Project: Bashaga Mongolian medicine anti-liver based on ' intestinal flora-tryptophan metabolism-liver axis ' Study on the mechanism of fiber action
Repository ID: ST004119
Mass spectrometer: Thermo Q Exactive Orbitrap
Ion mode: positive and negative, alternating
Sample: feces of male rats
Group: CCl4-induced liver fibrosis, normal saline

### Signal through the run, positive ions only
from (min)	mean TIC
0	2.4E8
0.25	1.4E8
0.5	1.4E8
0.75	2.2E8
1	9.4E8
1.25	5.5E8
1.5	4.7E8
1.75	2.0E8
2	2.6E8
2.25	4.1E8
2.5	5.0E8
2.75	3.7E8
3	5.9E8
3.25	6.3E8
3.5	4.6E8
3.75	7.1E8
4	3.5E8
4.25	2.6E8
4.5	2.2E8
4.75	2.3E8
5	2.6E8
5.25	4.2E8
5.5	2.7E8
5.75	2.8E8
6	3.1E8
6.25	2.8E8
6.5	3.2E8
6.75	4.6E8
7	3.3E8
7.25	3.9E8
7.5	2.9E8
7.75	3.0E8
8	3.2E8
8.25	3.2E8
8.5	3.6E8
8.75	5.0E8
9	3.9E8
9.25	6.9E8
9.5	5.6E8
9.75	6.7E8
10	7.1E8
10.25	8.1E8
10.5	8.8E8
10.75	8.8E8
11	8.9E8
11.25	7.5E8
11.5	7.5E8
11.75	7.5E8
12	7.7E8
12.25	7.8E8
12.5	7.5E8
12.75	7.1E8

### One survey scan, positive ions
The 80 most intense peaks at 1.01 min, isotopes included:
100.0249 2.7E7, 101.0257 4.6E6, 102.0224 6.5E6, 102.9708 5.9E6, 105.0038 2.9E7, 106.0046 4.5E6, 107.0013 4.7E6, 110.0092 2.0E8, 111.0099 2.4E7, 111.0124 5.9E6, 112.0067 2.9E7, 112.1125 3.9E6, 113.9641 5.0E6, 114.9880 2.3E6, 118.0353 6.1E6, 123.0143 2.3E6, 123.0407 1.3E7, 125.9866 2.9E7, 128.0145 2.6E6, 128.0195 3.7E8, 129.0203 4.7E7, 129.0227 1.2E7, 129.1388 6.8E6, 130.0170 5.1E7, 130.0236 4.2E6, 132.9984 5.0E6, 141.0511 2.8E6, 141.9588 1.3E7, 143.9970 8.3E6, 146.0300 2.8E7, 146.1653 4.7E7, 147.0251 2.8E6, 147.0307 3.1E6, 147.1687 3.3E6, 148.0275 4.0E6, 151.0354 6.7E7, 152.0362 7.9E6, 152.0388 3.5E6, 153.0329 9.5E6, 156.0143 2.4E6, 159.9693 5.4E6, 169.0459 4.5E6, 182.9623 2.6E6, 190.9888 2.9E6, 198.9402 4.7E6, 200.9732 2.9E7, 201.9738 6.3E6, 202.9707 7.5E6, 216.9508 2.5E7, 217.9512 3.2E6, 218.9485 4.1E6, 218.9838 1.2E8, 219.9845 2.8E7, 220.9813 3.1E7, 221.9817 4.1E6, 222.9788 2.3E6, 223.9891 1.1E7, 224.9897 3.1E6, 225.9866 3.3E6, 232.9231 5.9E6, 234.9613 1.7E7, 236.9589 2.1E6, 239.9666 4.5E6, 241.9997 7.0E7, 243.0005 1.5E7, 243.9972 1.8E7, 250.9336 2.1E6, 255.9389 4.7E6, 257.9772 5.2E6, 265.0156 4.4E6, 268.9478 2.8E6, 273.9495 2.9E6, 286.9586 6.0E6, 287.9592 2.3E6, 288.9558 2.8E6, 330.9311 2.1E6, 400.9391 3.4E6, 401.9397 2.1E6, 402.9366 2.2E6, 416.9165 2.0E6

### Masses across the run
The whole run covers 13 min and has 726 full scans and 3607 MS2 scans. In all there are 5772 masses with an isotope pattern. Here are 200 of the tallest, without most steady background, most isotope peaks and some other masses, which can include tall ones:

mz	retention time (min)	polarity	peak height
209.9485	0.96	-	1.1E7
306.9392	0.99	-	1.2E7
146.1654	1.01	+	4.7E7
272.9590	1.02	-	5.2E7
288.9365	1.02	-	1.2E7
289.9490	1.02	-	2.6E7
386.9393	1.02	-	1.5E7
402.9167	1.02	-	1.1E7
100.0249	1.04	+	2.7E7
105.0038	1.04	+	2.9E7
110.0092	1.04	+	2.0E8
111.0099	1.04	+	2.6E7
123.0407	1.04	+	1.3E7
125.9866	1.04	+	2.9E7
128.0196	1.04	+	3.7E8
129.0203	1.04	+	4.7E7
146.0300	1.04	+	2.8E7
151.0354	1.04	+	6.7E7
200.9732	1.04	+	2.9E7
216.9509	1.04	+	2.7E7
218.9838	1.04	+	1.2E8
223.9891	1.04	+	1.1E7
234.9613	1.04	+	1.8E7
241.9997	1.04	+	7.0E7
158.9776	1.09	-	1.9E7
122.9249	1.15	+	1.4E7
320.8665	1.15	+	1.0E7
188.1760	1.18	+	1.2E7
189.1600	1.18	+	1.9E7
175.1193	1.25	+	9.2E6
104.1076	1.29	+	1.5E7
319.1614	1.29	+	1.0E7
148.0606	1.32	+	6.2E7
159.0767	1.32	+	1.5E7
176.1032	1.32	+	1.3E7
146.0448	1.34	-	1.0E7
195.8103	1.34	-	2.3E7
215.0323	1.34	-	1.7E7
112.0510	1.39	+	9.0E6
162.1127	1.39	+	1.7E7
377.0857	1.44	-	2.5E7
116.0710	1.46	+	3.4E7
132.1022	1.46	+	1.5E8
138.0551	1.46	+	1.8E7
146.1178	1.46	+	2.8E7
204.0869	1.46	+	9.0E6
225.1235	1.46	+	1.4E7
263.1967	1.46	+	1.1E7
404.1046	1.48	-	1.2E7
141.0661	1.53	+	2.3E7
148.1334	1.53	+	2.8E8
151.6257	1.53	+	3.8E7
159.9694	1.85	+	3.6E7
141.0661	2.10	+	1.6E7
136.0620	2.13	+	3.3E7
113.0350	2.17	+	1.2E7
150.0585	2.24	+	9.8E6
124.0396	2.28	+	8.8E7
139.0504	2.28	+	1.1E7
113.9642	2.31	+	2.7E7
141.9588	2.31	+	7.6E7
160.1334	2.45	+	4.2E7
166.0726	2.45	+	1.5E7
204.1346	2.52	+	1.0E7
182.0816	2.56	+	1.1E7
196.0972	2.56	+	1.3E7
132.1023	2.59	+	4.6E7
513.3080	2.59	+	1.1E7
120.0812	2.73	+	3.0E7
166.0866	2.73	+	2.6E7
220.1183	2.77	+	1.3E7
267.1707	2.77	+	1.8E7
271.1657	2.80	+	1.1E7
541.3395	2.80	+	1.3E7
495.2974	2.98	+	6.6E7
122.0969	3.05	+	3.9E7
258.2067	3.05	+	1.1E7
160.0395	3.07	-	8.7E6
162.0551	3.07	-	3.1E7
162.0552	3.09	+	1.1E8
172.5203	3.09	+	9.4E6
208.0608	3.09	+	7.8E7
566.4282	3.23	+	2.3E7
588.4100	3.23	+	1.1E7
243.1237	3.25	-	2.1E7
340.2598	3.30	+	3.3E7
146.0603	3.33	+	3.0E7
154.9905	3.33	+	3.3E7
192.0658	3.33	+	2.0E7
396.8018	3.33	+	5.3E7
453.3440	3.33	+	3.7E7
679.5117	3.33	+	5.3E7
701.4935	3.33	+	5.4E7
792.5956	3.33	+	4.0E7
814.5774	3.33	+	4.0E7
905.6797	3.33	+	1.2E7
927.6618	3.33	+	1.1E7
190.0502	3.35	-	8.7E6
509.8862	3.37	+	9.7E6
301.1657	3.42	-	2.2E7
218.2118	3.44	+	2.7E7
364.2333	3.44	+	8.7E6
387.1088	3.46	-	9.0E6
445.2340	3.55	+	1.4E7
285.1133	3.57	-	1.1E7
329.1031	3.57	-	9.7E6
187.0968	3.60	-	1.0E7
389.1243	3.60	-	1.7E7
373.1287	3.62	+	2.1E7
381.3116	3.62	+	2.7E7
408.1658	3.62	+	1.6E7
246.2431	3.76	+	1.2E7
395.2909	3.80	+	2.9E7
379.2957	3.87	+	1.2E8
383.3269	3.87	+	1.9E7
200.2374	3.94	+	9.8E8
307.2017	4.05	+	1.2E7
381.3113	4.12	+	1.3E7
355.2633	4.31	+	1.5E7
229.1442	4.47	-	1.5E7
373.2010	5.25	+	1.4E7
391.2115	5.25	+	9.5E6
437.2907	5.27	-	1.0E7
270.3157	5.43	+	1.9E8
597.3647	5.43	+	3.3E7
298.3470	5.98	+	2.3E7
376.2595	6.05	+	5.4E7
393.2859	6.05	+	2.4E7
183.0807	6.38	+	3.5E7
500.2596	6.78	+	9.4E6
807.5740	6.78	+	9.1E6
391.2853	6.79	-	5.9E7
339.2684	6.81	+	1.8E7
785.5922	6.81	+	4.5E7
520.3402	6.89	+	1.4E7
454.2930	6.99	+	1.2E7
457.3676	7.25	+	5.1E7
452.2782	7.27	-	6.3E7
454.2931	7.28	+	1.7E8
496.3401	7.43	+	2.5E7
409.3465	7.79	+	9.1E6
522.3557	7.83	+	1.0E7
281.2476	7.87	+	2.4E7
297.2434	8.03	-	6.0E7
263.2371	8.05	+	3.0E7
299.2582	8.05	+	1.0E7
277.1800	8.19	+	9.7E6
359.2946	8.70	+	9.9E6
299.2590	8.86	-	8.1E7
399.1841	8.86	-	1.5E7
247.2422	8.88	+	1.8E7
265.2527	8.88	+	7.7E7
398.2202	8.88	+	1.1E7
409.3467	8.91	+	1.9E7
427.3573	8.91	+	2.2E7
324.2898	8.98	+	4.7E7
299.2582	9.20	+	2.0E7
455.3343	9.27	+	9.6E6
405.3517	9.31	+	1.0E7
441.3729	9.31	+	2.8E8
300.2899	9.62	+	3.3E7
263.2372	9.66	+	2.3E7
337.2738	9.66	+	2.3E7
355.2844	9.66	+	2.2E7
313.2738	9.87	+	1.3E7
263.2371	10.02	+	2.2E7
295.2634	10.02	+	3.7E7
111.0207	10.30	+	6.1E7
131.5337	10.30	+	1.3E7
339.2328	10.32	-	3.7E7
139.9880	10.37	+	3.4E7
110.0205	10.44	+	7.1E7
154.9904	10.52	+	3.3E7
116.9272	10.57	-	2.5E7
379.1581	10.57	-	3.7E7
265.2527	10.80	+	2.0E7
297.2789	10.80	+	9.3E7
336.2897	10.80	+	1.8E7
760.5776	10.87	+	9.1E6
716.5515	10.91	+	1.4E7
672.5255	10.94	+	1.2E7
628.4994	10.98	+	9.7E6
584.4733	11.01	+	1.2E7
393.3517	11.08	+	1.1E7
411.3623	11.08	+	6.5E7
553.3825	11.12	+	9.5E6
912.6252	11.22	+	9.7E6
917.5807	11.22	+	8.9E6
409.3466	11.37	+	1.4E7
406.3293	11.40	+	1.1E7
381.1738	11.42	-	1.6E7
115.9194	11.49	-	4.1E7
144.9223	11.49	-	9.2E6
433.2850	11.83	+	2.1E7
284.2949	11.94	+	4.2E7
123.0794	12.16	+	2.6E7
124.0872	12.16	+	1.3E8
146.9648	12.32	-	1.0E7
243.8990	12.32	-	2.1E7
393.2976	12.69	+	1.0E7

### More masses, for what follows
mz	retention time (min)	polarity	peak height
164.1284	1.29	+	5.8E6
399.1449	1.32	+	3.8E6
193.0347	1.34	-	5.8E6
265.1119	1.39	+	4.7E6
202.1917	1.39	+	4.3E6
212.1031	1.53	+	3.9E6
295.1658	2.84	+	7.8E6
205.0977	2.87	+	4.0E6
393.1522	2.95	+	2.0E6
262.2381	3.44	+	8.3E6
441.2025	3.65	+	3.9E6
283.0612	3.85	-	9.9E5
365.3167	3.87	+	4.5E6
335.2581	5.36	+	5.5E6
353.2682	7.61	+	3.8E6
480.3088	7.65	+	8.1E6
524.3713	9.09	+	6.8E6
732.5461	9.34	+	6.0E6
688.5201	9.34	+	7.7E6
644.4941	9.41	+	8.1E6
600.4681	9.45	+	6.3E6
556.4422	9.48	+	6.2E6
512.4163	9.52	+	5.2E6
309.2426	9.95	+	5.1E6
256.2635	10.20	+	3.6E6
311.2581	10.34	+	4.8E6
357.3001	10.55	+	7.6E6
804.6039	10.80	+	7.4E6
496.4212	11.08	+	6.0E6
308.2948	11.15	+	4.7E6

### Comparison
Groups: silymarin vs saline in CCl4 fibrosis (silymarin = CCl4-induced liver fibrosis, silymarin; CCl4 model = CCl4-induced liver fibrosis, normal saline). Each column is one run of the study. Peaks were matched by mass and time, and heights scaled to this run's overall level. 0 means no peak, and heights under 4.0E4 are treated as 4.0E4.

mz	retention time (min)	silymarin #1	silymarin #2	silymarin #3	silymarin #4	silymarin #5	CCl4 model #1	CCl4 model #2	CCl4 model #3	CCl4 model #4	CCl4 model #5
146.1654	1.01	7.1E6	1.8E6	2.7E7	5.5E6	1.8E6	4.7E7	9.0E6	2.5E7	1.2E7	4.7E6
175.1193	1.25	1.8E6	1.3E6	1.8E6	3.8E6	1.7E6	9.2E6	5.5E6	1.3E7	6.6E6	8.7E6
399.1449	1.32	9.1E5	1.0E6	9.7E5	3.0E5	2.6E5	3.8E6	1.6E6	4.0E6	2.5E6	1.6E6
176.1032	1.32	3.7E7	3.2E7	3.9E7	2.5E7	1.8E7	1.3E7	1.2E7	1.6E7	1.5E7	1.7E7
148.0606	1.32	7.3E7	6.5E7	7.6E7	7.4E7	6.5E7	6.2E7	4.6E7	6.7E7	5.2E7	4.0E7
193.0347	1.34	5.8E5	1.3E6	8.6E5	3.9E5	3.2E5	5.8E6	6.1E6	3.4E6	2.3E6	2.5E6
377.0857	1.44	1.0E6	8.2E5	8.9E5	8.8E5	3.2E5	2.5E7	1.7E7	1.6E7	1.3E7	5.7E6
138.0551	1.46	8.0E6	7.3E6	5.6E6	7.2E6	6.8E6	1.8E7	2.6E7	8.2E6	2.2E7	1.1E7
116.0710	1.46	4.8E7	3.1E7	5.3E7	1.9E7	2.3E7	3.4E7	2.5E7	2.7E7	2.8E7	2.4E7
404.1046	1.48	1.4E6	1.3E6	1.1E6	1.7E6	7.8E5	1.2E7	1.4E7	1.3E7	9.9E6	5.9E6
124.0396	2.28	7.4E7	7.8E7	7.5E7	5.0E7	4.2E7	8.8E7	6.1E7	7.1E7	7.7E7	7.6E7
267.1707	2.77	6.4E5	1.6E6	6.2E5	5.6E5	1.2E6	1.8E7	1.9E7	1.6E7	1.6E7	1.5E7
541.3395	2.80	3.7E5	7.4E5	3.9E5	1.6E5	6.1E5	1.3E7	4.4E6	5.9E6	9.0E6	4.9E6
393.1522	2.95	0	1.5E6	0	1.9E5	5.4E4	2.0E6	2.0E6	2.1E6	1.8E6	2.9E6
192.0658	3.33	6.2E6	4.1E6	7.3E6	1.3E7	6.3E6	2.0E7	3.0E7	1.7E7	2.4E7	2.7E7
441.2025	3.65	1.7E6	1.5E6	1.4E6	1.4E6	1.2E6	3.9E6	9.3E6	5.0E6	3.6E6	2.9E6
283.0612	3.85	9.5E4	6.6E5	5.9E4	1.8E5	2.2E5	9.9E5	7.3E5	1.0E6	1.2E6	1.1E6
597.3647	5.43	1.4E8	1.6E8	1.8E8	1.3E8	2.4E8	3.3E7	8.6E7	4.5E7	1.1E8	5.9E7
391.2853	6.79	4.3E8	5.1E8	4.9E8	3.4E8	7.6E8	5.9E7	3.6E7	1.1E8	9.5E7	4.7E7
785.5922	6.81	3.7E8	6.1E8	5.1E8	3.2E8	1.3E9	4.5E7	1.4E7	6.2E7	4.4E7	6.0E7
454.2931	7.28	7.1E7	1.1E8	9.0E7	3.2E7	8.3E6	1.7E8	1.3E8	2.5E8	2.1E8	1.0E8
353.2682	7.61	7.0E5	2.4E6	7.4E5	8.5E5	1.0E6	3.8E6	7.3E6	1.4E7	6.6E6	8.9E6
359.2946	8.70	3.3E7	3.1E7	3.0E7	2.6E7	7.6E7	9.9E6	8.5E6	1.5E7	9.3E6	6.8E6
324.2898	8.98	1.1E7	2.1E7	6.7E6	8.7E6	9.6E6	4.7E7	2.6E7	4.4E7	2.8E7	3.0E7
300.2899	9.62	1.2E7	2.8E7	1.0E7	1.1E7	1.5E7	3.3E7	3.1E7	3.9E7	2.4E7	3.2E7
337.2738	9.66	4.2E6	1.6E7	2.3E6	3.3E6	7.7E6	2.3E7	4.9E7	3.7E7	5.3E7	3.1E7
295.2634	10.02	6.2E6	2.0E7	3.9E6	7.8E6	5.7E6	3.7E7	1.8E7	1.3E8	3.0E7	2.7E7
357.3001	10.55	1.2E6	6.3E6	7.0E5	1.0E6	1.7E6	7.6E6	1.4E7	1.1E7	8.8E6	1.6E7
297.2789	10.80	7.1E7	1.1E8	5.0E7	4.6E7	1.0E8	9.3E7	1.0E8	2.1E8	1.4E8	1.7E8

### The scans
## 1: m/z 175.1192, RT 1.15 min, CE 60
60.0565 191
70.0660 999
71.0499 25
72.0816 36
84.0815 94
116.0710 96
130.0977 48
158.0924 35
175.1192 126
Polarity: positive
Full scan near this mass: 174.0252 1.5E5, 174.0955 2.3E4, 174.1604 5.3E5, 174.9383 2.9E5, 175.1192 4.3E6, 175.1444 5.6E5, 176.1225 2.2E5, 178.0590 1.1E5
[M+H]+, C6H14N4O2, N=C(N)NCCCC(N)C(=O)O, Arginine [level 2]. Belongs to Organic acids and derivatives / Carboxylic acids and derivatives.
Annotated peaks: 70.0660 C4H8N+; 71.0499 C4H7O+; 72.0816 C4H10N+; 116.0710 C5H10NO2+ from *CCCC(N)C(=O)O; 130.0977 C5H12N3O+; 175.1192 C6H15N4O2+ (precursor)

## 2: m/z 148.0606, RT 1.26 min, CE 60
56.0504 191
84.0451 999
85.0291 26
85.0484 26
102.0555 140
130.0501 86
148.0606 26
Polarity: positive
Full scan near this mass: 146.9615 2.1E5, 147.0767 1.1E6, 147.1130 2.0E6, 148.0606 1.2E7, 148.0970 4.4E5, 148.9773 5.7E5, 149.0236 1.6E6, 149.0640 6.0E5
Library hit: glutamic acid; C5H9NO4; [M+H]+; NC(CCC(=O)O)C(=O)O. Compound class: Organic acids and derivatives > Carboxylic acids and derivatives.
Annotated peaks: 56.0504 C3H6N+; 84.0451 C4H6NO+; 85.0291 C4H5O2+; 102.0555 C4H8NO2+; 130.0501 C5H8NO3+; 148.0606 C5H10NO4+ (precursor)

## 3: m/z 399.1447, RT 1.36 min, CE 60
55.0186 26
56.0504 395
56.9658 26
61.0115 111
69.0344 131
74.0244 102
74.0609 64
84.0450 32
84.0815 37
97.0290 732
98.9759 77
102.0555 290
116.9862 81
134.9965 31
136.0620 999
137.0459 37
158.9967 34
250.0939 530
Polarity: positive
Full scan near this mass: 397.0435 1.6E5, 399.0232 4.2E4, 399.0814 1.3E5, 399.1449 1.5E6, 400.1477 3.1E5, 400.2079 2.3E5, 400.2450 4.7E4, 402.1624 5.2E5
S-adenosyl-L-methionine, C15H22N6O5S, [M+H]+, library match (level 2). SMILES C[S+](CCC(N)C(=O)[O-])CC1OC(n2cnc3c(N)ncnc32)C(O)C1O. Compound class: Nucleosides, nucleotides, and analogues > 5-deoxyribonucleosides.
Annotated peaks: 56.0504 C3H6N+; 61.0115 C2H5S+; 69.0344 C4H5O+; 74.0244 C2H4NO2+; 74.0609 C3H8NO+; 84.0450 C4H6NO+; 97.0290 C5H5O2+; 102.0555 C4H8NO2+; 250.0939 C10H12N5O3+ from *CC1OC(n2cnc3c(N)ncnc32)C(O)C1O

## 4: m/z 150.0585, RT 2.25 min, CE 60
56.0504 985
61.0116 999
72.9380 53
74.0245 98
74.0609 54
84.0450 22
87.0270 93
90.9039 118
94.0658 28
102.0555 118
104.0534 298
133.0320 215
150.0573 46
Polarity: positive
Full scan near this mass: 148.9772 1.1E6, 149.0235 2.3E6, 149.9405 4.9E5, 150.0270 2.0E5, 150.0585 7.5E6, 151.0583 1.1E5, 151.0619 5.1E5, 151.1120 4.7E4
[M+H]+ of C5H11NO2S: Methionine, CSCCC(N)C(=O)O. (p = 0.91). Class: Carboxylic acids and derivatives.
Structure candidates for C5H11NO2S [M+H]+, most likely first: Methionine, CSCCC(N)C(=O)O (0.91); something else (0.09)
Annotated peaks: 56.0504 C3H6N+; 61.0116 C2H5S+; 74.0245 C2H4NO2+; 74.0609 C3H8NO+; 87.0270 C4H7S+; 102.0555 C4H8NO2+; 104.0534 C4H10NS+; 133.0320 C5H9O2S+; 150.0573 C5H12NO2S+ (precursor)

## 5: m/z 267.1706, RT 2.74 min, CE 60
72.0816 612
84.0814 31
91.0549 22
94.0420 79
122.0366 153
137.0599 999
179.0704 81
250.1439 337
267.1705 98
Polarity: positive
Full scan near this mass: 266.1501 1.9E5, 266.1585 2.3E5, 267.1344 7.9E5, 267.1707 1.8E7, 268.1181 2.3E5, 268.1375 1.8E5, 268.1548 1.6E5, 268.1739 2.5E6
Likely COc1cc(CCC(=O)NCCCCN)ccc1O (C14H22N2O3, [M+H]+). (p = 0.76). Class: Phenols.
Structure candidates for C14H22N2O3 [M+H]+, most likely first: COc1cc(CCC(=O)NCCCCN)ccc1O (0.76); something else (0.24)
Annotated peaks: 72.0816 C4H10N+ from *CCCCN; 122.0366 C7H6O2+•; 137.0599 C8H9O2+ from *Cc1ccc(O)c(OC)c1; 179.0704 C10H11O3+ from *C(=O)CCc1ccc(O)c(OC)c1; 267.1705 C14H23N2O3+ (precursor)

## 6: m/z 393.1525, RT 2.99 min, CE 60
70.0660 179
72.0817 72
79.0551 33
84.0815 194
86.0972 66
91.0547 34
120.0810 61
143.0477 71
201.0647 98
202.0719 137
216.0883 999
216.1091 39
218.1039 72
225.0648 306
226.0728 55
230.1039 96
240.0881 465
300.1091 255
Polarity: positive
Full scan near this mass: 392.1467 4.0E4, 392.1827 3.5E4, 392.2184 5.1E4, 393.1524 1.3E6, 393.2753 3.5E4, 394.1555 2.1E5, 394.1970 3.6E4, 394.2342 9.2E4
Tentatively COC(=O)NC(C(=O)OC)C(O)Cc1c(C)nc2n(C)c3nc[nH]c3c(=O)n12 (C16H20N6O6, [M+H]+). (p = 0.64). Class: Carboxylic acids and derivatives.
Structure candidates for C16H20N6O6 [M+H]+, most likely first: COC(=O)NC(C(=O)OC)C(O)Cc1c(C)nc2n(C)c3nc[nH]c3c(=O)n12 (0.64); something else (0.36)
Annotated peaks: 70.0660 C4H8N+; 72.0817 C4H10N+; 84.0815 C5H10N+; 86.0972 C5H12N+; 120.0810 C8H10N+; 202.0719 C8H12NO5+; 240.0881 C11H14NO5+

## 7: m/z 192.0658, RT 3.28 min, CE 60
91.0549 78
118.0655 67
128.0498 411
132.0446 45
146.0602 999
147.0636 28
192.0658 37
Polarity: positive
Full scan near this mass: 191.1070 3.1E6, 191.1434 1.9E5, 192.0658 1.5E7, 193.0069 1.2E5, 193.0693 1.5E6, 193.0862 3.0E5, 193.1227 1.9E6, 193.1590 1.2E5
(2-oxo-2,3-dihydro-1H-indol-3-yl)acetic acid, C10H9NO3, [M+H]+, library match (level 2). SMILES O=C(O)CC1C(=O)Nc2ccccc21 The spectrum does not separate it from 2-oxo-1,2,3,4-tetrahydroquinoline-4-carboxylic acid (O=C1CC(C(=O)O)c2ccccc2N1). Belongs to Indoles and derivatives.
Annotated peaks: 91.0549 C7H7+; 118.0655 C8H8N+; 128.0498 C9H6N+; 132.0446 C8H6NO+; 146.0602 C9H8NO+; 192.0658 C10H10NO3+ (precursor)

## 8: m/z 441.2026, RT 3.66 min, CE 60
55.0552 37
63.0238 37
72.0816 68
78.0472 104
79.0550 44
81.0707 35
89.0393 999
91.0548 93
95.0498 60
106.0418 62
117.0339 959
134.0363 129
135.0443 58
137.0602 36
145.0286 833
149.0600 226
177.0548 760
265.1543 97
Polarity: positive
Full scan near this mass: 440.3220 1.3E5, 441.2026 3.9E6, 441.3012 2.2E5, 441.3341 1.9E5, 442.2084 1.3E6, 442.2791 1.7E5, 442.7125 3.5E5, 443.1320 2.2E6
Likely Diferuloyl putrescine, COc1cc(C=CC(=O)NCCCCNC(=O)C=Cc2ccc(O)c(OC)c2)ccc1O (C24H28N2O6, [M+H]+). (p = 0.82). Class: Cinnamic acids and derivatives.
Structure candidates for C24H28N2O6 [M+H]+, most likely first: Diferuloyl putrescine, COc1cc(C=CC(=O)NCCCCNC(=O)C=Cc2ccc(O)c(OC)c2)ccc1O (0.82); something else (0.18)
Annotated peaks: 72.0816 C4H10N+; 78.0472 C6H6+•; 79.0550 C6H7+; 89.0393 C7H5+; 91.0548 C7H7+ benzyl/tropylium; 95.0498 C6H7O+; 117.0339 C8H5O+; 134.0363 C8H6O2+•; 135.0443 C8H7O2+; 145.0286 C9H5O2+; 149.0600 C9H9O2+ from *C=Cc1ccc(O)c(OC)c1; 177.0548 C10H9O3+ feruloyl acylium

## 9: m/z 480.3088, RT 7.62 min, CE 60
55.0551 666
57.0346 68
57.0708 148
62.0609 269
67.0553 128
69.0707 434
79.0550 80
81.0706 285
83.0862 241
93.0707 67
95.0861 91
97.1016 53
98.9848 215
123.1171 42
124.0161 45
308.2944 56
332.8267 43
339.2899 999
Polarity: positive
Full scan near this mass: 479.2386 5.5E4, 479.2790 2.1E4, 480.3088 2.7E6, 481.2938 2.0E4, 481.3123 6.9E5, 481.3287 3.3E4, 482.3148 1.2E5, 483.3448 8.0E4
LPE 18:1, C23H46NO7P, [M+H]+; lysophosphatidylethanolamine by its class-specific fragments.
Annotated peaks: 55.0551 C4H7+; 57.0346 C3H5O+; 57.0708 C4H9+; 62.0609 C2H8NO+; 67.0553 C5H7+; 69.0707 C5H9+; 79.0550 C6H7+; 81.0706 C6H9+; 83.0862 C6H11+; 93.0707 C7H9+; 95.0861 C7H11+; 97.1016 C7H13+; 98.9848 H4O4P+; 123.1171 C9H15+; 124.0161 C2H7NO3P+

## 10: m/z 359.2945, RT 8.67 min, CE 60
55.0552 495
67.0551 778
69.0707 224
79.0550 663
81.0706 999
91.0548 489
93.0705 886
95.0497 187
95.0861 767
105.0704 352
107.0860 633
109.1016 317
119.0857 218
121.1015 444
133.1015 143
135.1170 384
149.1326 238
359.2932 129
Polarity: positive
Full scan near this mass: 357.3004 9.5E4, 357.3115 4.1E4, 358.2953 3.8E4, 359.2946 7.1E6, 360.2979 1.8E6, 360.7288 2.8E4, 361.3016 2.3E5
Tentatively the lipid FA 22:4;O ethyl ester (C24H40O3, [M+H-H2O]+). (p = 0.64).
Annotated peaks: 55.0552 C4H7+; 67.0551 C5H7+; 69.0707 C5H9+; 79.0550 C6H7+; 81.0706 C6H9+; 91.0548 C7H7+; 93.0705 C7H9+; 95.0497 C6H7O+; 95.0861 C7H11+; 105.0704 C8H9+; 107.0860 C8H11+; 109.1016 C8H13+; 119.0857 C9H11+; 121.1015 C9H13+; 133.1015 C10H13+; 135.1170 C10H15+; 149.1326 C11H17+; 359.2932 C24H39O2+ (precursor)

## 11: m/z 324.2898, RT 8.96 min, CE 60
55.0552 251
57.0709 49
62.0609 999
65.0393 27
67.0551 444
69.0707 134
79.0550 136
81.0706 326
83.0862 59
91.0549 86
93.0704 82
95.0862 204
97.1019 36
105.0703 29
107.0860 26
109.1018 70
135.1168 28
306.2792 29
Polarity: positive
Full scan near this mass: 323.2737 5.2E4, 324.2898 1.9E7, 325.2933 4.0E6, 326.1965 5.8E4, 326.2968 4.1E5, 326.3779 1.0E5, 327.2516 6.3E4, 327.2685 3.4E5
[M+H]+ of NAE 18:2, C20H37NO2. (p = 0.98).
Annotated peaks: 55.0552 C4H7+; 57.0709 C4H9+; 62.0609 C2H8NO+; 67.0551 C5H7+; 69.0707 C5H9+; 79.0550 C6H7+; 81.0706 C6H9+; 83.0862 C6H11+; 91.0549 C7H7+; 93.0704 C7H9+; 95.0862 C7H11+; 109.1018 C8H13+

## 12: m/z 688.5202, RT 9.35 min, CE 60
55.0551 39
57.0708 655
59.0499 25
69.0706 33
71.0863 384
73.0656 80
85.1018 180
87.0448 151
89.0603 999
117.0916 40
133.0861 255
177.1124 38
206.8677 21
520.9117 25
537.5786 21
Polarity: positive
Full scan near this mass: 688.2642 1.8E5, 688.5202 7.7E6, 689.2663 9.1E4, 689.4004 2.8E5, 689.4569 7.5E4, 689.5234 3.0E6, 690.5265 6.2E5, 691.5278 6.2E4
[M+NH4]+ of C34H70O12; a weak lead is CCCCCCCCCCCCOCCOCCOCCOCCOCCOCCOCCOCCOCCOCCOCCO or something close to it. (p = 0.57). Class: Organooxygen compounds.
Annotated peaks: 57.0708 C4H9+; 71.0863 C5H11+; 73.0656 C4H9O+; 85.1018 C6H13+; 87.0448 C4H7O2+; 89.0603 C4H9O2+; 133.0861 C6H13O3+

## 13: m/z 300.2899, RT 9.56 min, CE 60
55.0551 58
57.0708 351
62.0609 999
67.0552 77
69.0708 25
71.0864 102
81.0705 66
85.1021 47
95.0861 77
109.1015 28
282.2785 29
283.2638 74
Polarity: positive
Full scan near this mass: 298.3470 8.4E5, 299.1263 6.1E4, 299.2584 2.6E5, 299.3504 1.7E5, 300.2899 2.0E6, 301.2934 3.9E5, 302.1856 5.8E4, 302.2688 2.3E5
Likely Palmitoylethanolamide, CCCCCCCCCCCCCCCC(=O)NCCO or a close isomer (C18H37NO2, [M+H]+). (p = 0.88). Class: Organonitrogen compounds.
Annotated peaks: 55.0551 C4H7+; 57.0708 C4H9+; 62.0609 C2H8NO+; 67.0552 C5H7+; 71.0864 C5H11+; 81.0705 C6H9+; 85.1021 C6H13+; 95.0861 C7H11+; 283.2638 C18H35O2+

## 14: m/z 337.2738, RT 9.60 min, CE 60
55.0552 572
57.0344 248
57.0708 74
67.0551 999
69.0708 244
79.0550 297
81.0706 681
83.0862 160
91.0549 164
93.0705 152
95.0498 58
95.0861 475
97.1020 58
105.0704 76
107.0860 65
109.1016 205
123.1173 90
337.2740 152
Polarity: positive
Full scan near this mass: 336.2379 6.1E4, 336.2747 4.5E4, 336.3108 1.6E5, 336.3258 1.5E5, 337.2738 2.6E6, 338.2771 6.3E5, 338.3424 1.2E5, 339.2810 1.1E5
Probably MG 18:2, C21H38O4, as [M+H-H2O]+. (p = 0.70).
Annotated peaks: 55.0552 C4H7+; 57.0344 C3H5O+; 57.0708 C4H9+; 67.0551 C5H7+; 69.0708 C5H9+; 79.0550 C6H7+; 81.0706 C6H9+; 83.0862 C6H11+; 91.0549 C7H7+; 93.0705 C7H9+; 95.0498 C6H7O+; 95.0861 C7H11+; 97.1020 C7H13+; 105.0704 C8H9+; 107.0860 C8H11+; 109.1016 C8H13+; 123.1173 C9H15+; 337.2740 C21H37O3+ (precursor)

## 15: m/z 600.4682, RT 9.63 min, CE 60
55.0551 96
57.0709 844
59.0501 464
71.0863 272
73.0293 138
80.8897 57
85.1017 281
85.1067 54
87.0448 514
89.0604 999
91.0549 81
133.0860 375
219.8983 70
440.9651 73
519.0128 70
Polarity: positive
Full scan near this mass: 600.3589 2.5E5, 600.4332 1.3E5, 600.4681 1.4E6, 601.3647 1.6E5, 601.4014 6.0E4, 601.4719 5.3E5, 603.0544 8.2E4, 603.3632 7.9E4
Polidocanol, CCCCCCCCCCCCOCCOCCOCCOCCOCCOCCOCCOCCOCCO or a close isomer (C30H62O10, [M+NH4]+). (p = 0.97). Class: Organooxygen compounds.
Structure candidates for C30H62O10 [M+NH4]+, most likely first: Polidocanol, CCCCCCCCCCCCOCCOCCOCCOCCOCCOCCOCCOCCOCCO (0.43); something else (0.57)
Annotated peaks: 55.0551 C4H7+; 57.0709 C4H9+; 59.0501 C3H7O+; 71.0863 C5H11+; 73.0293 C3H5O2+; 85.1017 C6H13+; 87.0448 C4H7O2+; 89.0604 C4H9O2+; 91.0549 C7H7+; 133.0860 C6H13O3+

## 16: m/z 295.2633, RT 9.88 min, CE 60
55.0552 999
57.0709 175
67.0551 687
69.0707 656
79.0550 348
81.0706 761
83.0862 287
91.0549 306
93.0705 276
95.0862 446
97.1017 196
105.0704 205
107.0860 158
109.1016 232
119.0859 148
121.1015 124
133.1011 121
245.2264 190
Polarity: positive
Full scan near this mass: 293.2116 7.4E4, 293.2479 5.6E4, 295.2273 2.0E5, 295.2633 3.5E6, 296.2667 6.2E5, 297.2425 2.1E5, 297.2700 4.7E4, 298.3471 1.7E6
Tentatively the lipid FA 18:1;O methyl ester (C19H36O3, [M+H-H2O]+). (p = 0.66).
Annotated peaks: 55.0552 C4H7+; 57.0709 C4H9+; 67.0551 C5H7+; 69.0707 C5H9+; 79.0550 C6H7+; 81.0706 C6H9+; 83.0862 C6H11+; 91.0549 C7H7+; 93.0705 C7H9+; 95.0862 C7H11+; 97.1017 C7H13+; 105.0704 C8H9+; 107.0860 C8H11+; 109.1016 C8H13+; 119.0859 C9H11+; 121.1015 C9H13+; 133.1011 C10H13+

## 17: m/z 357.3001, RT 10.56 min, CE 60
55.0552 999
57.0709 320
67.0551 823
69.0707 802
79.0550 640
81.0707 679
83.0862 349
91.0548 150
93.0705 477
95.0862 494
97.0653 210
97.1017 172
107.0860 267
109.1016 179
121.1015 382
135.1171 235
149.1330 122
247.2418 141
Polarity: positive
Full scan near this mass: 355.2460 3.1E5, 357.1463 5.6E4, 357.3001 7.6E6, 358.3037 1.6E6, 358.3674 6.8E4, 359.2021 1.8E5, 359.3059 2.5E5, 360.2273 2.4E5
Tentatively the lipid MG 18:1 (C21H40O4, [M+H]+). (p = 0.50).
Annotated peaks: 55.0552 C4H7+; 57.0709 C4H9+; 67.0551 C5H7+; 69.0707 C5H9+; 79.0550 C6H7+; 81.0707 C6H9+; 83.0862 C6H11+; 91.0548 C7H7+; 93.0705 C7H9+; 95.0862 C7H11+; 97.0653 C6H9O+; 97.1017 C7H13+; 107.0860 C8H11+; 109.1016 C8H13+; 121.1015 C9H13+; 135.1171 C10H15+; 149.1330 C11H17+

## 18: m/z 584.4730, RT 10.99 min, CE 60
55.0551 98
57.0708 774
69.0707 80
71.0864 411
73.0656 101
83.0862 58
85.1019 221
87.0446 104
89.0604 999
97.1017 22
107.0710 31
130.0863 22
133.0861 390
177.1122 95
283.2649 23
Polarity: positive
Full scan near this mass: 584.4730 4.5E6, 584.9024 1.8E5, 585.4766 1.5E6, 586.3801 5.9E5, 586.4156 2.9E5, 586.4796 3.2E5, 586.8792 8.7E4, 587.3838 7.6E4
[M+NH4]+ of C30H62O9; a weak lead is CCCCCCCCCCCCCCOCCOCCOCCOCCOCCOCCOCCOCCO or something close to it. (p = 0.60). Class: Organooxygen compounds.
Annotated peaks: 55.0551 C4H7+; 57.0708 C4H9+; 69.0707 C5H9+; 71.0864 C5H11+; 73.0656 C4H9O+; 83.0862 C6H11+; 85.1019 C6H13+; 87.0446 C4H7O2+; 89.0604 C4H9O2+; 133.0861 C6H13O3+; 177.1122 C8H17O4+

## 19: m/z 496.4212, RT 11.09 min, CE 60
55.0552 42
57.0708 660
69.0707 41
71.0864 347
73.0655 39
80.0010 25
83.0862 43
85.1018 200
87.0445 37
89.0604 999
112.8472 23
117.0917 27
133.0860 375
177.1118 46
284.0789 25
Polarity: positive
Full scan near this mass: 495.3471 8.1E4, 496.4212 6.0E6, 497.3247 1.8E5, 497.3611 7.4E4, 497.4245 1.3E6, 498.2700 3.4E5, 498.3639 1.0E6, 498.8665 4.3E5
[M+NH4]+ of C26H54O7; a weak lead is 3,6,9,12,15,18-Hexaoxadotriacontan-1-ol, CCCCCCCCCCCCCCOCCOCCOCCOCCOCCOCCO or something close to it. (p = 0.58). Class: Organooxygen compounds.
Annotated peaks: 55.0552 C4H7+; 57.0708 C4H9+; 69.0707 C5H9+; 71.0864 C5H11+; 83.0862 C6H11+; 85.1018 C6H13+

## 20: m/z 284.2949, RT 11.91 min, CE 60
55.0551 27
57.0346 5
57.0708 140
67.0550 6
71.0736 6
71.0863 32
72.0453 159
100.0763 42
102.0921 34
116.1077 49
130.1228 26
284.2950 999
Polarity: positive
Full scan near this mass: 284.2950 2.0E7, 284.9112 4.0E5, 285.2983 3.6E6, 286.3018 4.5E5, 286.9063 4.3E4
[M+H]+ of C18H37NO; a weak lead is N,N-dimethylhexadecanamide, CCCCCCCCCCCCCCCC(=O)N(C)C or something close to it. (p = 0.63). Class: Fatty Acyls.
Annotated peaks: 55.0551 C4H7+; 57.0708 C4H9+; 71.0863 C5H11+; 72.0453 C3H6NO+; 100.0763 C5H10NO+; 102.0921 C5H12NO+; 116.1077 C6H14NO+; 130.1228 C7H16NO+; 284.2950 C18H38NO+ (precursor)

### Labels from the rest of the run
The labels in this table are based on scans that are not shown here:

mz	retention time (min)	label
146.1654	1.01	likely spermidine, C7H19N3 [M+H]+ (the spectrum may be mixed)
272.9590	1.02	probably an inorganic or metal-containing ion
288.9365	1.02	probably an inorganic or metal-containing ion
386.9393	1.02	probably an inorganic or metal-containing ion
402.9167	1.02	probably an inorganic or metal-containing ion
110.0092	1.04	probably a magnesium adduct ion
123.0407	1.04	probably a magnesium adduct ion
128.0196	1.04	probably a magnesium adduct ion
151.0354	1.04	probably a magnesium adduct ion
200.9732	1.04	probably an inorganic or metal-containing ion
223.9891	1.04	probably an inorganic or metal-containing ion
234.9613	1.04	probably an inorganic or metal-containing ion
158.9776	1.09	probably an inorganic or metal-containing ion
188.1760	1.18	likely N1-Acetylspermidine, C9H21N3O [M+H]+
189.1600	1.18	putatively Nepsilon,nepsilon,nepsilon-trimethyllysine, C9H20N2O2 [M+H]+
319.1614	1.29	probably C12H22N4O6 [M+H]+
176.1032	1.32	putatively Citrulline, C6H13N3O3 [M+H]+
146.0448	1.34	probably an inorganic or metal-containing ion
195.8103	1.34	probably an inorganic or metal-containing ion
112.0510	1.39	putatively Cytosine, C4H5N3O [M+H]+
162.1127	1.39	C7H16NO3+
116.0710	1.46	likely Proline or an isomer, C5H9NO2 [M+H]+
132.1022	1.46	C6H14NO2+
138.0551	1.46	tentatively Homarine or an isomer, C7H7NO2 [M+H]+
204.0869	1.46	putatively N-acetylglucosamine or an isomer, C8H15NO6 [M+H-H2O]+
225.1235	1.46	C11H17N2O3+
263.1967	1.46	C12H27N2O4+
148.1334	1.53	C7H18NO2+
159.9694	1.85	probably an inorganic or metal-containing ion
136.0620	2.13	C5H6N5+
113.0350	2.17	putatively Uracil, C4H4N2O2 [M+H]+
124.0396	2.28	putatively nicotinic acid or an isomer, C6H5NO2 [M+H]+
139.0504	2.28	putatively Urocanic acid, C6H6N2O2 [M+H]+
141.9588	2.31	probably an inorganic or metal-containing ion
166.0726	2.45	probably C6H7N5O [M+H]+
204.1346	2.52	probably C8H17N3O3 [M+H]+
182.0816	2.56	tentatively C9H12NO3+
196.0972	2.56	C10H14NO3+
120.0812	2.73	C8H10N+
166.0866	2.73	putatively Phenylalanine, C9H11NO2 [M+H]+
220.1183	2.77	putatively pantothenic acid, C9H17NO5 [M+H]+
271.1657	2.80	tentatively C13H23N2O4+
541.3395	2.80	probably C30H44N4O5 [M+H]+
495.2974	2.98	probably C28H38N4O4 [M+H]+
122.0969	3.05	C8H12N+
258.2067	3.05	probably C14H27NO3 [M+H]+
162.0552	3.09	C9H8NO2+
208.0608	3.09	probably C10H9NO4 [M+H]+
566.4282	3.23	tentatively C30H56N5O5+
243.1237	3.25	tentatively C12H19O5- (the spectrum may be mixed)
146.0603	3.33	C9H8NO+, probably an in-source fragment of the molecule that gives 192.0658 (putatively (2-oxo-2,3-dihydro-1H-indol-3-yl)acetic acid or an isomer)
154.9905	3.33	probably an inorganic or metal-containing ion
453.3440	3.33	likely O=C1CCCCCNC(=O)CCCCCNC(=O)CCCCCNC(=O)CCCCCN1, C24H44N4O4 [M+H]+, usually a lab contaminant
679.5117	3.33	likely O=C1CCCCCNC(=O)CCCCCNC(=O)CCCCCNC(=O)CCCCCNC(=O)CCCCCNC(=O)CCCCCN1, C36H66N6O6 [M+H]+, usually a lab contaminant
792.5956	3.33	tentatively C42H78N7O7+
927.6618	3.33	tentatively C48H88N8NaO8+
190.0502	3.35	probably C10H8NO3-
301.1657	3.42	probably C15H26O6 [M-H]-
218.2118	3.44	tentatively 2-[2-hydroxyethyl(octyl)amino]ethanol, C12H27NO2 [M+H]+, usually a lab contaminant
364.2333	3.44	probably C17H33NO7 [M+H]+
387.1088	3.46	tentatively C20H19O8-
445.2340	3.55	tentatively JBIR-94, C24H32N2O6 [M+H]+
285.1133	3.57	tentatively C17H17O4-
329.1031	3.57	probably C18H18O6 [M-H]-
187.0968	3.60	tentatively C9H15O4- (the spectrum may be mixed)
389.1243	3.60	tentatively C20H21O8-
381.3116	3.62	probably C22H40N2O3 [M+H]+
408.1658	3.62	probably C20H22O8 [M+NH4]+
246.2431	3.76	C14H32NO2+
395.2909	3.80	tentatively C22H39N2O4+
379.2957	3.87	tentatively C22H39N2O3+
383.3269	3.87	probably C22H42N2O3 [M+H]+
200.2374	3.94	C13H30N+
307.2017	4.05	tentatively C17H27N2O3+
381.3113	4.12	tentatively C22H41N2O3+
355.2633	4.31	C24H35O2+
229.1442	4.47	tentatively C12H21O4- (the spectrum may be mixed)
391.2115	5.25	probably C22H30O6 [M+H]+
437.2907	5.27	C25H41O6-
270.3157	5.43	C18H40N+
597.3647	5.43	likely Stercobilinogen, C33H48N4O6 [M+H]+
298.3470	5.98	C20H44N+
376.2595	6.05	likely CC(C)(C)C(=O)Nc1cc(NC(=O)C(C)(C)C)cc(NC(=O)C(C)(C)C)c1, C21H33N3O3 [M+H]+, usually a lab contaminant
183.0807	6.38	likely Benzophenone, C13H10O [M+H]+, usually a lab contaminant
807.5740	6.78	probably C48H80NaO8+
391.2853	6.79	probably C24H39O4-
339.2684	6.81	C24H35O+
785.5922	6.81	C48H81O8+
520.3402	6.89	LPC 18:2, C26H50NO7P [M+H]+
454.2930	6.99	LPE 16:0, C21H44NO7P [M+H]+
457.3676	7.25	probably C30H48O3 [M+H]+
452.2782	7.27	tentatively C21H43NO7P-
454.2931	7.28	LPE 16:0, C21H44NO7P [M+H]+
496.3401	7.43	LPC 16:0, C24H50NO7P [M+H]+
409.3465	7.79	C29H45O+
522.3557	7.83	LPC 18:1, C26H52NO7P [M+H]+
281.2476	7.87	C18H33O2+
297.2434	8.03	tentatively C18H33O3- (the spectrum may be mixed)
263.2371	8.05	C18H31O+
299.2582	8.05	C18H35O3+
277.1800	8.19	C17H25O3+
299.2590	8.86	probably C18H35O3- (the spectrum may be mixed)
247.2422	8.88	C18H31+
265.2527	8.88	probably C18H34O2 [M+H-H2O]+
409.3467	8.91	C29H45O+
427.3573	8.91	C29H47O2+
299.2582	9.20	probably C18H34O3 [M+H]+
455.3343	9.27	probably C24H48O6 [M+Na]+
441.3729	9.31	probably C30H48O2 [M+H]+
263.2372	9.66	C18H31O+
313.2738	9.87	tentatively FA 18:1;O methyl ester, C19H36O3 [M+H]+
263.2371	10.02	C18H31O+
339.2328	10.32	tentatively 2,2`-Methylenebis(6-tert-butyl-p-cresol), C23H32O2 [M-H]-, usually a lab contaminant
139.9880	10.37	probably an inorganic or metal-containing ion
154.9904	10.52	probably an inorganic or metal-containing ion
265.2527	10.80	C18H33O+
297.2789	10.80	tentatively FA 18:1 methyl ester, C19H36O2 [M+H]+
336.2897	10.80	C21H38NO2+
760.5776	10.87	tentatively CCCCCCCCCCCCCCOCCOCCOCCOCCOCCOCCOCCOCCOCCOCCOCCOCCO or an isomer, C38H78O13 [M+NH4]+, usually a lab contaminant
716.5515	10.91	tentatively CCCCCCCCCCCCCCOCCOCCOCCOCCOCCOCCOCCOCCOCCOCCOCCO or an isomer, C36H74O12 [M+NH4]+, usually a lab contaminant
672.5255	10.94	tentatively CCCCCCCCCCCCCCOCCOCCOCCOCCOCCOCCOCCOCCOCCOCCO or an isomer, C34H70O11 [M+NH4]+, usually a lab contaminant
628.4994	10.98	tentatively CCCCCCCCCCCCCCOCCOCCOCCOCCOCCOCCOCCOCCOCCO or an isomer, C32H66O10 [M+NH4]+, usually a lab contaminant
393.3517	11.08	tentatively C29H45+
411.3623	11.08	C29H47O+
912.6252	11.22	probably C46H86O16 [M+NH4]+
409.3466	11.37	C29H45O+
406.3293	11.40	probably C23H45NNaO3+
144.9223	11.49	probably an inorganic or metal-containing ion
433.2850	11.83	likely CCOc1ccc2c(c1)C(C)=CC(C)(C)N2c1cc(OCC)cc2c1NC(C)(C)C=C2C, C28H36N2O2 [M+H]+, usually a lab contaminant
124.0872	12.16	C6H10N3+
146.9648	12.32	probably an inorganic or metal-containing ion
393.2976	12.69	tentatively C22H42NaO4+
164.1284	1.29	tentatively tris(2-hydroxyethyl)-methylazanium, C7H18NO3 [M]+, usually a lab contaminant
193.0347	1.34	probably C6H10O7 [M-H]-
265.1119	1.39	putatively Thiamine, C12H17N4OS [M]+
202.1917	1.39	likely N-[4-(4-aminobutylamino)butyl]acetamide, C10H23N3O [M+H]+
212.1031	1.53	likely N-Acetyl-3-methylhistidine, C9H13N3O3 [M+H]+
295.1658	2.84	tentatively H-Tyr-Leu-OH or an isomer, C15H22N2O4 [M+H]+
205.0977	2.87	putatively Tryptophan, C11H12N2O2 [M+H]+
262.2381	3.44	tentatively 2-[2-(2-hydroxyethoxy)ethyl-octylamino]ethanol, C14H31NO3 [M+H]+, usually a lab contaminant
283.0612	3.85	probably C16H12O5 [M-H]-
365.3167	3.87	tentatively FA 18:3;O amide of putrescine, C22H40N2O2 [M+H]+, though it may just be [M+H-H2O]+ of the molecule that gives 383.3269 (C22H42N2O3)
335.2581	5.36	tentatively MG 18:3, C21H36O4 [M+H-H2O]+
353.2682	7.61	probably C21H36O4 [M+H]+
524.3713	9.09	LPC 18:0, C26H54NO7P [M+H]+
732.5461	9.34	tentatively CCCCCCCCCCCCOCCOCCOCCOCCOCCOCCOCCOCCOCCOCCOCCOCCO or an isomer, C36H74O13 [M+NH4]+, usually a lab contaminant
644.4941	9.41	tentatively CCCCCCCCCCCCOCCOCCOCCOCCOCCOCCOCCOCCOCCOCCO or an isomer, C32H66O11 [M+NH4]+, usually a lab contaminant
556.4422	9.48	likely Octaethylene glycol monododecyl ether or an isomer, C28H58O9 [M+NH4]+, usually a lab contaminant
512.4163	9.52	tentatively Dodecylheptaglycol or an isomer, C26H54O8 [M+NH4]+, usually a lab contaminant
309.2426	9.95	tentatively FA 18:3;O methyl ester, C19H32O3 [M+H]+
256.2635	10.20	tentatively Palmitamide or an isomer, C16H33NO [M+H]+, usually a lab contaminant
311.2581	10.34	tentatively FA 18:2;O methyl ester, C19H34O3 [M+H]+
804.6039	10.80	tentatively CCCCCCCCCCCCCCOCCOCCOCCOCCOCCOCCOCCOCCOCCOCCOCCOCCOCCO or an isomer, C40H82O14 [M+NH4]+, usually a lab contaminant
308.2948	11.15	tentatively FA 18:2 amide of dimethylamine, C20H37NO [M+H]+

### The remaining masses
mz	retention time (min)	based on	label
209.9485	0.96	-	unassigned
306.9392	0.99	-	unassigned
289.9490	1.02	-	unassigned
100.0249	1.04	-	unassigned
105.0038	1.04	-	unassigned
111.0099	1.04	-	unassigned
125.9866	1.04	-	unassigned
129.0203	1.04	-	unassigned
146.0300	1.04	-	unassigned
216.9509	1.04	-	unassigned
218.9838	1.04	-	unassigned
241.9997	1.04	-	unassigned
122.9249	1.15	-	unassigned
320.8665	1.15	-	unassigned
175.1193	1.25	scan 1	putatively Arginine, C6H14N4O2 [M+H]+
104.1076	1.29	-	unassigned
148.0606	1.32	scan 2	putatively glutamic acid, C5H9NO4 [M+H]+
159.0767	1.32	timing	probably [M+H-NH3]+ of the molecule that gives 176.1032 (putatively Citrulline)
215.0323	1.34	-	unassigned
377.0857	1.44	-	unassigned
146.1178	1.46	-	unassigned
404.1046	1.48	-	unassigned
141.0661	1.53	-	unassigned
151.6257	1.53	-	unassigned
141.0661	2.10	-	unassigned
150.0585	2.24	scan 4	Methionine, C5H11NO2S [M+H]+
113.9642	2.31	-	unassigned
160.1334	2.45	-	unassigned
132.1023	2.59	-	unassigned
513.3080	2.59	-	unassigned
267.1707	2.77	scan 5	likely COc1cc(CCC(=O)NCCCCN)ccc1O, C14H22N2O3 [M+H]+
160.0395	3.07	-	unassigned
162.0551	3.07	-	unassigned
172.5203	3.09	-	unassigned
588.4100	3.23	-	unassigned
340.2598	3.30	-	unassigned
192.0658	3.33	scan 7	putatively (2-oxo-2,3-dihydro-1H-indol-3-yl)acetic acid or an isomer, C10H9NO3 [M+H]+
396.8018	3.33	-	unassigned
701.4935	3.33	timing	probably [M+Na]+ of the molecule that gives 679.5117 (C36H66N6O6), usually a lab contaminant
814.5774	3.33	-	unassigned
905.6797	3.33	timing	probably [2M+H]+ of the molecule that gives 453.3440 (likely O=C1CCCCCNC(=O)CCCCCNC(=O)CCCCCNC(=O)CCCCCN1), usually a lab contaminant
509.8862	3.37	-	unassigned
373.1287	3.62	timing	probably [M+H-H2O]+ of the molecule that gives 408.1658 (C20H22O8)
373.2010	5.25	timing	probably [M+H-H2O]+ of the molecule that gives 391.2115 (C22H30O6)
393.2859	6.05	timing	probably [M+NH4]+ of the molecule that gives 376.2595 (C21H33N3O3), usually a lab contaminant
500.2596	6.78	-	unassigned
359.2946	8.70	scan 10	tentatively FA 22:4;O ethyl ester, C24H40O3 [M+H-H2O]+
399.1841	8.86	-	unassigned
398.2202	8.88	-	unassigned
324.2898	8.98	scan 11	NAE 18:2, C20H37NO2 [M+H]+
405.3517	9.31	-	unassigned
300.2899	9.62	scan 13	likely Palmitoylethanolamide or an isomer, C18H37NO2 [M+H]+
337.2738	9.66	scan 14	likely MG 18:2, C21H38O4 [M+H-H2O]+
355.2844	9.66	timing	probably [M+H]+ of the molecule that gives 337.2738 (likely MG 18:2)
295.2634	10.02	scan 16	tentatively FA 18:1;O methyl ester, C19H36O3 [M+H-H2O]+
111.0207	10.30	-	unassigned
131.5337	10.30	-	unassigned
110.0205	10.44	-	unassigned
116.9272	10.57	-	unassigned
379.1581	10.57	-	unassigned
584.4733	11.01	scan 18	tentatively CCCCCCCCCCCCCCOCCOCCOCCOCCOCCOCCOCCOCCO or an isomer, C30H62O9 [M+NH4]+, usually a lab contaminant
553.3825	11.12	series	likely a PEG-type polymer or detergent, in a series with steps of C2H4O
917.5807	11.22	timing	probably [M+Na]+ of the molecule that gives 912.6252 (C46H86O16)
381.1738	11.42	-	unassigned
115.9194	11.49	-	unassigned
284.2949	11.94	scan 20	tentatively N,N-dimethylhexadecanamide or an isomer, C18H37NO [M+H]+, usually a lab contaminant
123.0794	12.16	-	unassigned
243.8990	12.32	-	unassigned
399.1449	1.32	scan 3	putatively S-adenosyl-L-methionine, C15H22N6O5S [M+H]+
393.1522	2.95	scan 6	tentatively COC(=O)NC(C(=O)OC)C(O)Cc1c(C)nc2n(C)c3nc[nH]c3c(=O)n12, C16H20N6O6 [M+H]+
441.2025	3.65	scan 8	likely Diferuloyl putrescine, C24H28N2O6 [M+H]+
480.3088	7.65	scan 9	LPE 18:1, C23H46NO7P [M+H]+
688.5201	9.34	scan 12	tentatively CCCCCCCCCCCCOCCOCCOCCOCCOCCOCCOCCOCCOCCOCCOCCO or an isomer, C34H70O12 [M+NH4]+, usually a lab contaminant
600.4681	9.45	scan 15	Polidocanol or an isomer, C30H62O10 [M+NH4]+, usually a lab contaminant
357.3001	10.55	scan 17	tentatively MG 18:1, C21H40O4 [M+H]+
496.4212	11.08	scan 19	tentatively 3,6,9,12,15,18-Hexaoxadotriacontan-1-ol or an isomer, C26H54O7 [M+NH4]+, usually a lab contaminant

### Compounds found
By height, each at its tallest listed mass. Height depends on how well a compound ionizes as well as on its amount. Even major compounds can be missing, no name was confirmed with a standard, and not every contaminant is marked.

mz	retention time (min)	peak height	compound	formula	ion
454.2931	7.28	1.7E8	LPE 16:0	C21H44NO7P	[M+H]+
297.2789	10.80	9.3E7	tentatively FA 18:1 methyl ester	C19H36O2	[M+H]+
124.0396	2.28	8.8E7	putatively nicotinic acid or an isomer	C6H5NO2	[M+H]+
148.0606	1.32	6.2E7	putatively glutamic acid	C5H9NO4	[M+H]+
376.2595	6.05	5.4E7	likely CC(C)(C)C(=O)Nc1cc(NC(=O)C(C)(C)C)cc(NC(=O)C(C)(C)C)c1, usually a lab contaminant	C21H33N3O3	[M+H]+
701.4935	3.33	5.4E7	likely O=C1CCCCCNC(=O)CCCCCNC(=O)CCCCCNC(=O)CCCCCNC(=O)CCCCCNC(=O)CCCCCN1, usually a lab contaminant	C36H66N6O6	probably [M+Na]+
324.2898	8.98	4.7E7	NAE 18:2	C20H37NO2	[M+H]+
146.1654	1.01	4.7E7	likely spermidine (the spectrum may be mixed)	C7H19N3	[M+H]+
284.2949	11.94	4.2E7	tentatively N,N-dimethylhexadecanamide or an isomer, usually a lab contaminant	C18H37NO	[M+H]+
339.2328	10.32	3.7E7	tentatively 2,2`-Methylenebis(6-tert-butyl-p-cresol), usually a lab contaminant	C23H32O2	[M-H]-
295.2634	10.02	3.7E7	tentatively FA 18:1;O methyl ester	C19H36O3	[M+H-H2O]+
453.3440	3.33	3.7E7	likely O=C1CCCCCNC(=O)CCCCCNC(=O)CCCCCNC(=O)CCCCCN1, usually a lab contaminant	C24H44N4O4	[M+H]+
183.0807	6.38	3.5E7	likely Benzophenone, usually a lab contaminant	C13H10O	[M+H]+
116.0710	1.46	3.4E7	likely Proline or an isomer	C5H9NO2	[M+H]+
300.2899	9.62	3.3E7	likely Palmitoylethanolamide or an isomer	C18H37NO2	[M+H]+
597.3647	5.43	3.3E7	likely Stercobilinogen	C33H48N4O6	[M+H]+
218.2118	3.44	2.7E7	tentatively 2-[2-hydroxyethyl(octyl)amino]ethanol, usually a lab contaminant	C12H27NO2	[M+H]+
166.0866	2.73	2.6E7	putatively Phenylalanine	C9H11NO2	[M+H]+
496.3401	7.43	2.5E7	LPC 16:0	C24H50NO7P	[M+H]+
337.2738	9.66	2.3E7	likely MG 18:2	C21H38O4	[M+H-H2O]+
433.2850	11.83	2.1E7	likely CCOc1ccc2c(c1)C(C)=CC(C)(C)N2c1cc(OCC)cc2c1NC(C)(C)C=C2C, usually a lab contaminant	C28H36N2O2	[M+H]+
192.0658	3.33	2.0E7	putatively (2-oxo-2,3-dihydro-1H-indol-3-yl)acetic acid or an isomer	C10H9NO3	[M+H]+
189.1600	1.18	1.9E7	putatively Nepsilon,nepsilon,nepsilon-trimethyllysine	C9H20N2O2	[M+H]+
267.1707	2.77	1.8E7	likely COc1cc(CCC(=O)NCCCCN)ccc1O	C14H22N2O3	[M+H]+
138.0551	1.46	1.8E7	tentatively Homarine or an isomer	C7H7NO2	[M+H]+
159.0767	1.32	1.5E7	putatively Citrulline	C6H13N3O3	probably [M+H-NH3]+
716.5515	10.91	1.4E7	tentatively CCCCCCCCCCCCCCOCCOCCOCCOCCOCCOCCOCCOCCOCCOCCOCCO or an isomer, usually a lab contaminant	C36H74O12	[M+NH4]+
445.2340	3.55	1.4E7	tentatively JBIR-94	C24H32N2O6	[M+H]+
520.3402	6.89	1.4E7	LPC 18:2	C26H50NO7P	[M+H]+
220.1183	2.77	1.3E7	putatively pantothenic acid	C9H17NO5	[M+H]+
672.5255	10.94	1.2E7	tentatively CCCCCCCCCCCCCCOCCOCCOCCOCCOCCOCCOCCOCCOCCOCCO or an isomer, usually a lab contaminant	C34H70O11	[M+NH4]+
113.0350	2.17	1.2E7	putatively Uracil	C4H4N2O2	[M+H]+
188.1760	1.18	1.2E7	likely N1-Acetylspermidine	C9H21N3O	[M+H]+
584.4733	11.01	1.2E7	tentatively CCCCCCCCCCCCCCOCCOCCOCCOCCOCCOCCOCCOCCO or an isomer, usually a lab contaminant	C30H62O9	[M+NH4]+
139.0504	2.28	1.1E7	putatively Urocanic acid	C6H6N2O2	[M+H]+
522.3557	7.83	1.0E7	LPC 18:1	C26H52NO7P	[M+H]+
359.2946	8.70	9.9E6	tentatively FA 22:4;O ethyl ester	C24H40O3	[M+H-H2O]+
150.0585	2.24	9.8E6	Methionine	C5H11NO2S	[M+H]+
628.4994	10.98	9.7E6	tentatively CCCCCCCCCCCCCCOCCOCCOCCOCCOCCOCCOCCOCCOCCO or an isomer, usually a lab contaminant	C32H66O10	[M+NH4]+
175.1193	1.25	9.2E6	putatively Arginine	C6H14N4O2	[M+H]+
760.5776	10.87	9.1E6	tentatively CCCCCCCCCCCCCCOCCOCCOCCOCCOCCOCCOCCOCCOCCOCCOCCOCCO or an isomer, usually a lab contaminant	C38H78O13	[M+NH4]+
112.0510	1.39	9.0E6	putatively Cytosine	C4H5N3O	[M+H]+
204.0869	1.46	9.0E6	putatively N-acetylglucosamine or an isomer	C8H15NO6	[M+H-H2O]+
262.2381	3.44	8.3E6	tentatively 2-[2-(2-hydroxyethoxy)ethyl-octylamino]ethanol, usually a lab contaminant	C14H31NO3	[M+H]+
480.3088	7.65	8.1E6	LPE 18:1	C23H46NO7P	[M+H]+
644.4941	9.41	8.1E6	tentatively CCCCCCCCCCCCOCCOCCOCCOCCOCCOCCOCCOCCOCCOCCO or an isomer, usually a lab contaminant	C32H66O11	[M+NH4]+
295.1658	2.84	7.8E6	tentatively H-Tyr-Leu-OH or an isomer	C15H22N2O4	[M+H]+
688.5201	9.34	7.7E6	tentatively CCCCCCCCCCCCOCCOCCOCCOCCOCCOCCOCCOCCOCCOCCOCCO or an isomer, usually a lab contaminant	C34H70O12	[M+NH4]+
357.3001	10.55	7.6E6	tentatively MG 18:1	C21H40O4	[M+H]+
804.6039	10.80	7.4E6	tentatively CCCCCCCCCCCCCCOCCOCCOCCOCCOCCOCCOCCOCCOCCOCCOCCOCCOCCO or an isomer, usually a lab contaminant	C40H82O14	[M+NH4]+
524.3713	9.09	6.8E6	LPC 18:0	C26H54NO7P	[M+H]+
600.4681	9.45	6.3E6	Polidocanol or an isomer, usually a lab contaminant	C30H62O10	[M+NH4]+
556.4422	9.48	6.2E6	likely Octaethylene glycol monododecyl ether or an isomer, usually a lab contaminant	C28H58O9	[M+NH4]+
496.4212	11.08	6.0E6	tentatively 3,6,9,12,15,18-Hexaoxadotriacontan-1-ol or an isomer, usually a lab contaminant	C26H54O7	[M+NH4]+
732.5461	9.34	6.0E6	tentatively CCCCCCCCCCCCOCCOCCOCCOCCOCCOCCOCCOCCOCCOCCOCCOCCO or an isomer, usually a lab contaminant	C36H74O13	[M+NH4]+
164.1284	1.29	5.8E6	tentatively tris(2-hydroxyethyl)-methylazanium, usually a lab contaminant	C7H18NO3	[M]+
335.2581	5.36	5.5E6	tentatively MG 18:3	C21H36O4	[M+H-H2O]+
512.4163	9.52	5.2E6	tentatively Dodecylheptaglycol or an isomer, usually a lab contaminant	C26H54O8	[M+NH4]+
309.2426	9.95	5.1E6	tentatively FA 18:3;O methyl ester	C19H32O3	[M+H]+
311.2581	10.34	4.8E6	tentatively FA 18:2;O methyl ester	C19H34O3	[M+H]+
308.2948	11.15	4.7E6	tentatively FA 18:2 amide of dimethylamine	C20H37NO	[M+H]+
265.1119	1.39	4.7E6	putatively Thiamine	C12H17N4OS	[M]+
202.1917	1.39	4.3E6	likely N-[4-(4-aminobutylamino)butyl]acetamide	C10H23N3O	[M+H]+
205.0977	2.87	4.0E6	putatively Tryptophan	C11H12N2O2	[M+H]+
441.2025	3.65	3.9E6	likely Diferuloyl putrescine	C24H28N2O6	[M+H]+
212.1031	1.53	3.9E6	likely N-Acetyl-3-methylhistidine	C9H13N3O3	[M+H]+
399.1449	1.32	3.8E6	putatively S-adenosyl-L-methionine	C15H22N6O5S	[M+H]+
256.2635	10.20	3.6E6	tentatively Palmitamide or an isomer, usually a lab contaminant	C16H33NO	[M+H]+

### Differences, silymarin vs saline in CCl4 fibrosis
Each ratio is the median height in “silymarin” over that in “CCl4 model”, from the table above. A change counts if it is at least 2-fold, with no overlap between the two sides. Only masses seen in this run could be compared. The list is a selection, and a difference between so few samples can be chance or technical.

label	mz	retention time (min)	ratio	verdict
C48H81O8+	785.5922	6.81	11	more in silymarin
probably C24H39O4-	391.2853	6.79	8.3	more in silymarin
tentatively FA 22:4;O ethyl ester, C24H40O3 [M+H-H2O]+	359.2946	8.70	3.3	more in silymarin
likely Stercobilinogen, C33H48N4O6 [M+H]+	597.3647	5.43	2.7	more in silymarin
putatively Citrulline, C6H13N3O3 [M+H]+	176.1032	1.32	2.1	more in silymarin
putatively glutamic acid, C5H9NO4 [M+H]+	148.0606	1.32	1.4	not clearly different
likely Proline or an isomer, C5H9NO2 [M+H]+	116.0710	1.46	1.1	not clearly different
putatively nicotinic acid or an isomer, C6H5NO2 [M+H]+	124.0396	2.28	0.97	not clearly different
tentatively FA 18:1 methyl ester, C19H36O2 [M+H]+	297.2789	10.80	0.51	not clearly different
likely spermidine, C7H19N3 [M+H]+ (the spectrum may be mixed)	146.1654	1.01	0.46	not clearly different
LPE 16:0, C21H44NO7P [M+H]+	454.2931	7.28	0.42	not clearly different
tentatively Homarine or an isomer, C7H7NO2 [M+H]+	138.0551	1.46	0.4	less in silymarin
likely Palmitoylethanolamide or an isomer, C18H37NO2 [M+H]+	300.2899	9.62	0.38	not clearly different
putatively S-adenosyl-L-methionine, C15H22N6O5S [M+H]+	399.1449	1.32	0.36	less in silymarin
likely Diferuloyl putrescine, C24H28N2O6 [M+H]+	441.2025	3.65	0.36	less in silymarin
NAE 18:2, C20H37NO2 [M+H]+	324.2898	8.98	0.32	less in silymarin
putatively (2-oxo-2,3-dihydro-1H-indol-3-yl)acetic acid or an isomer, C10H9NO3 [M+H]+	192.0658	3.33	0.26	less in silymarin
putatively Arginine, C6H14N4O2 [M+H]+	175.1193	1.25	0.21	less in silymarin
tentatively FA 18:1;O methyl ester, C19H36O3 [M+H-H2O]+	295.2634	10.02	0.21	not clearly different
probably C16H12O5 [M-H]-	283.0612	3.85	0.18	less in silymarin
probably C6H10O7 [M-H]-	193.0347	1.34	0.17	less in silymarin
probably C21H36O4 [M+H]+	353.2682	7.61	0.12	less in silymarin
likely MG 18:2, C21H38O4 [M+H-H2O]+	337.2738	9.66	0.11	less in silymarin
tentatively MG 18:1, C21H40O4 [M+H]+	357.3001	10.55	0.11	less in silymarin
unassigned	404.1046	1.48	0.11	less in silymarin
probably C30H44N4O5 [M+H]+	541.3395	2.80	0.066	less in silymarin
unassigned	377.0857	1.44	0.055	less in silymarin
likely COc1cc(CCC(=O)NCCCCN)ccc1O, C14H22N2O3 [M+H]+	267.1707	2.77	0.04	less in silymarin
tentatively COC(=O)NC(C(=O)OC)C(O)Cc1c(C)nc2n(C)c3nc[nH]c3c(=O)n12, C16H20N6O6 [M+H]+	393.1522	2.95	0.027	less in silymarin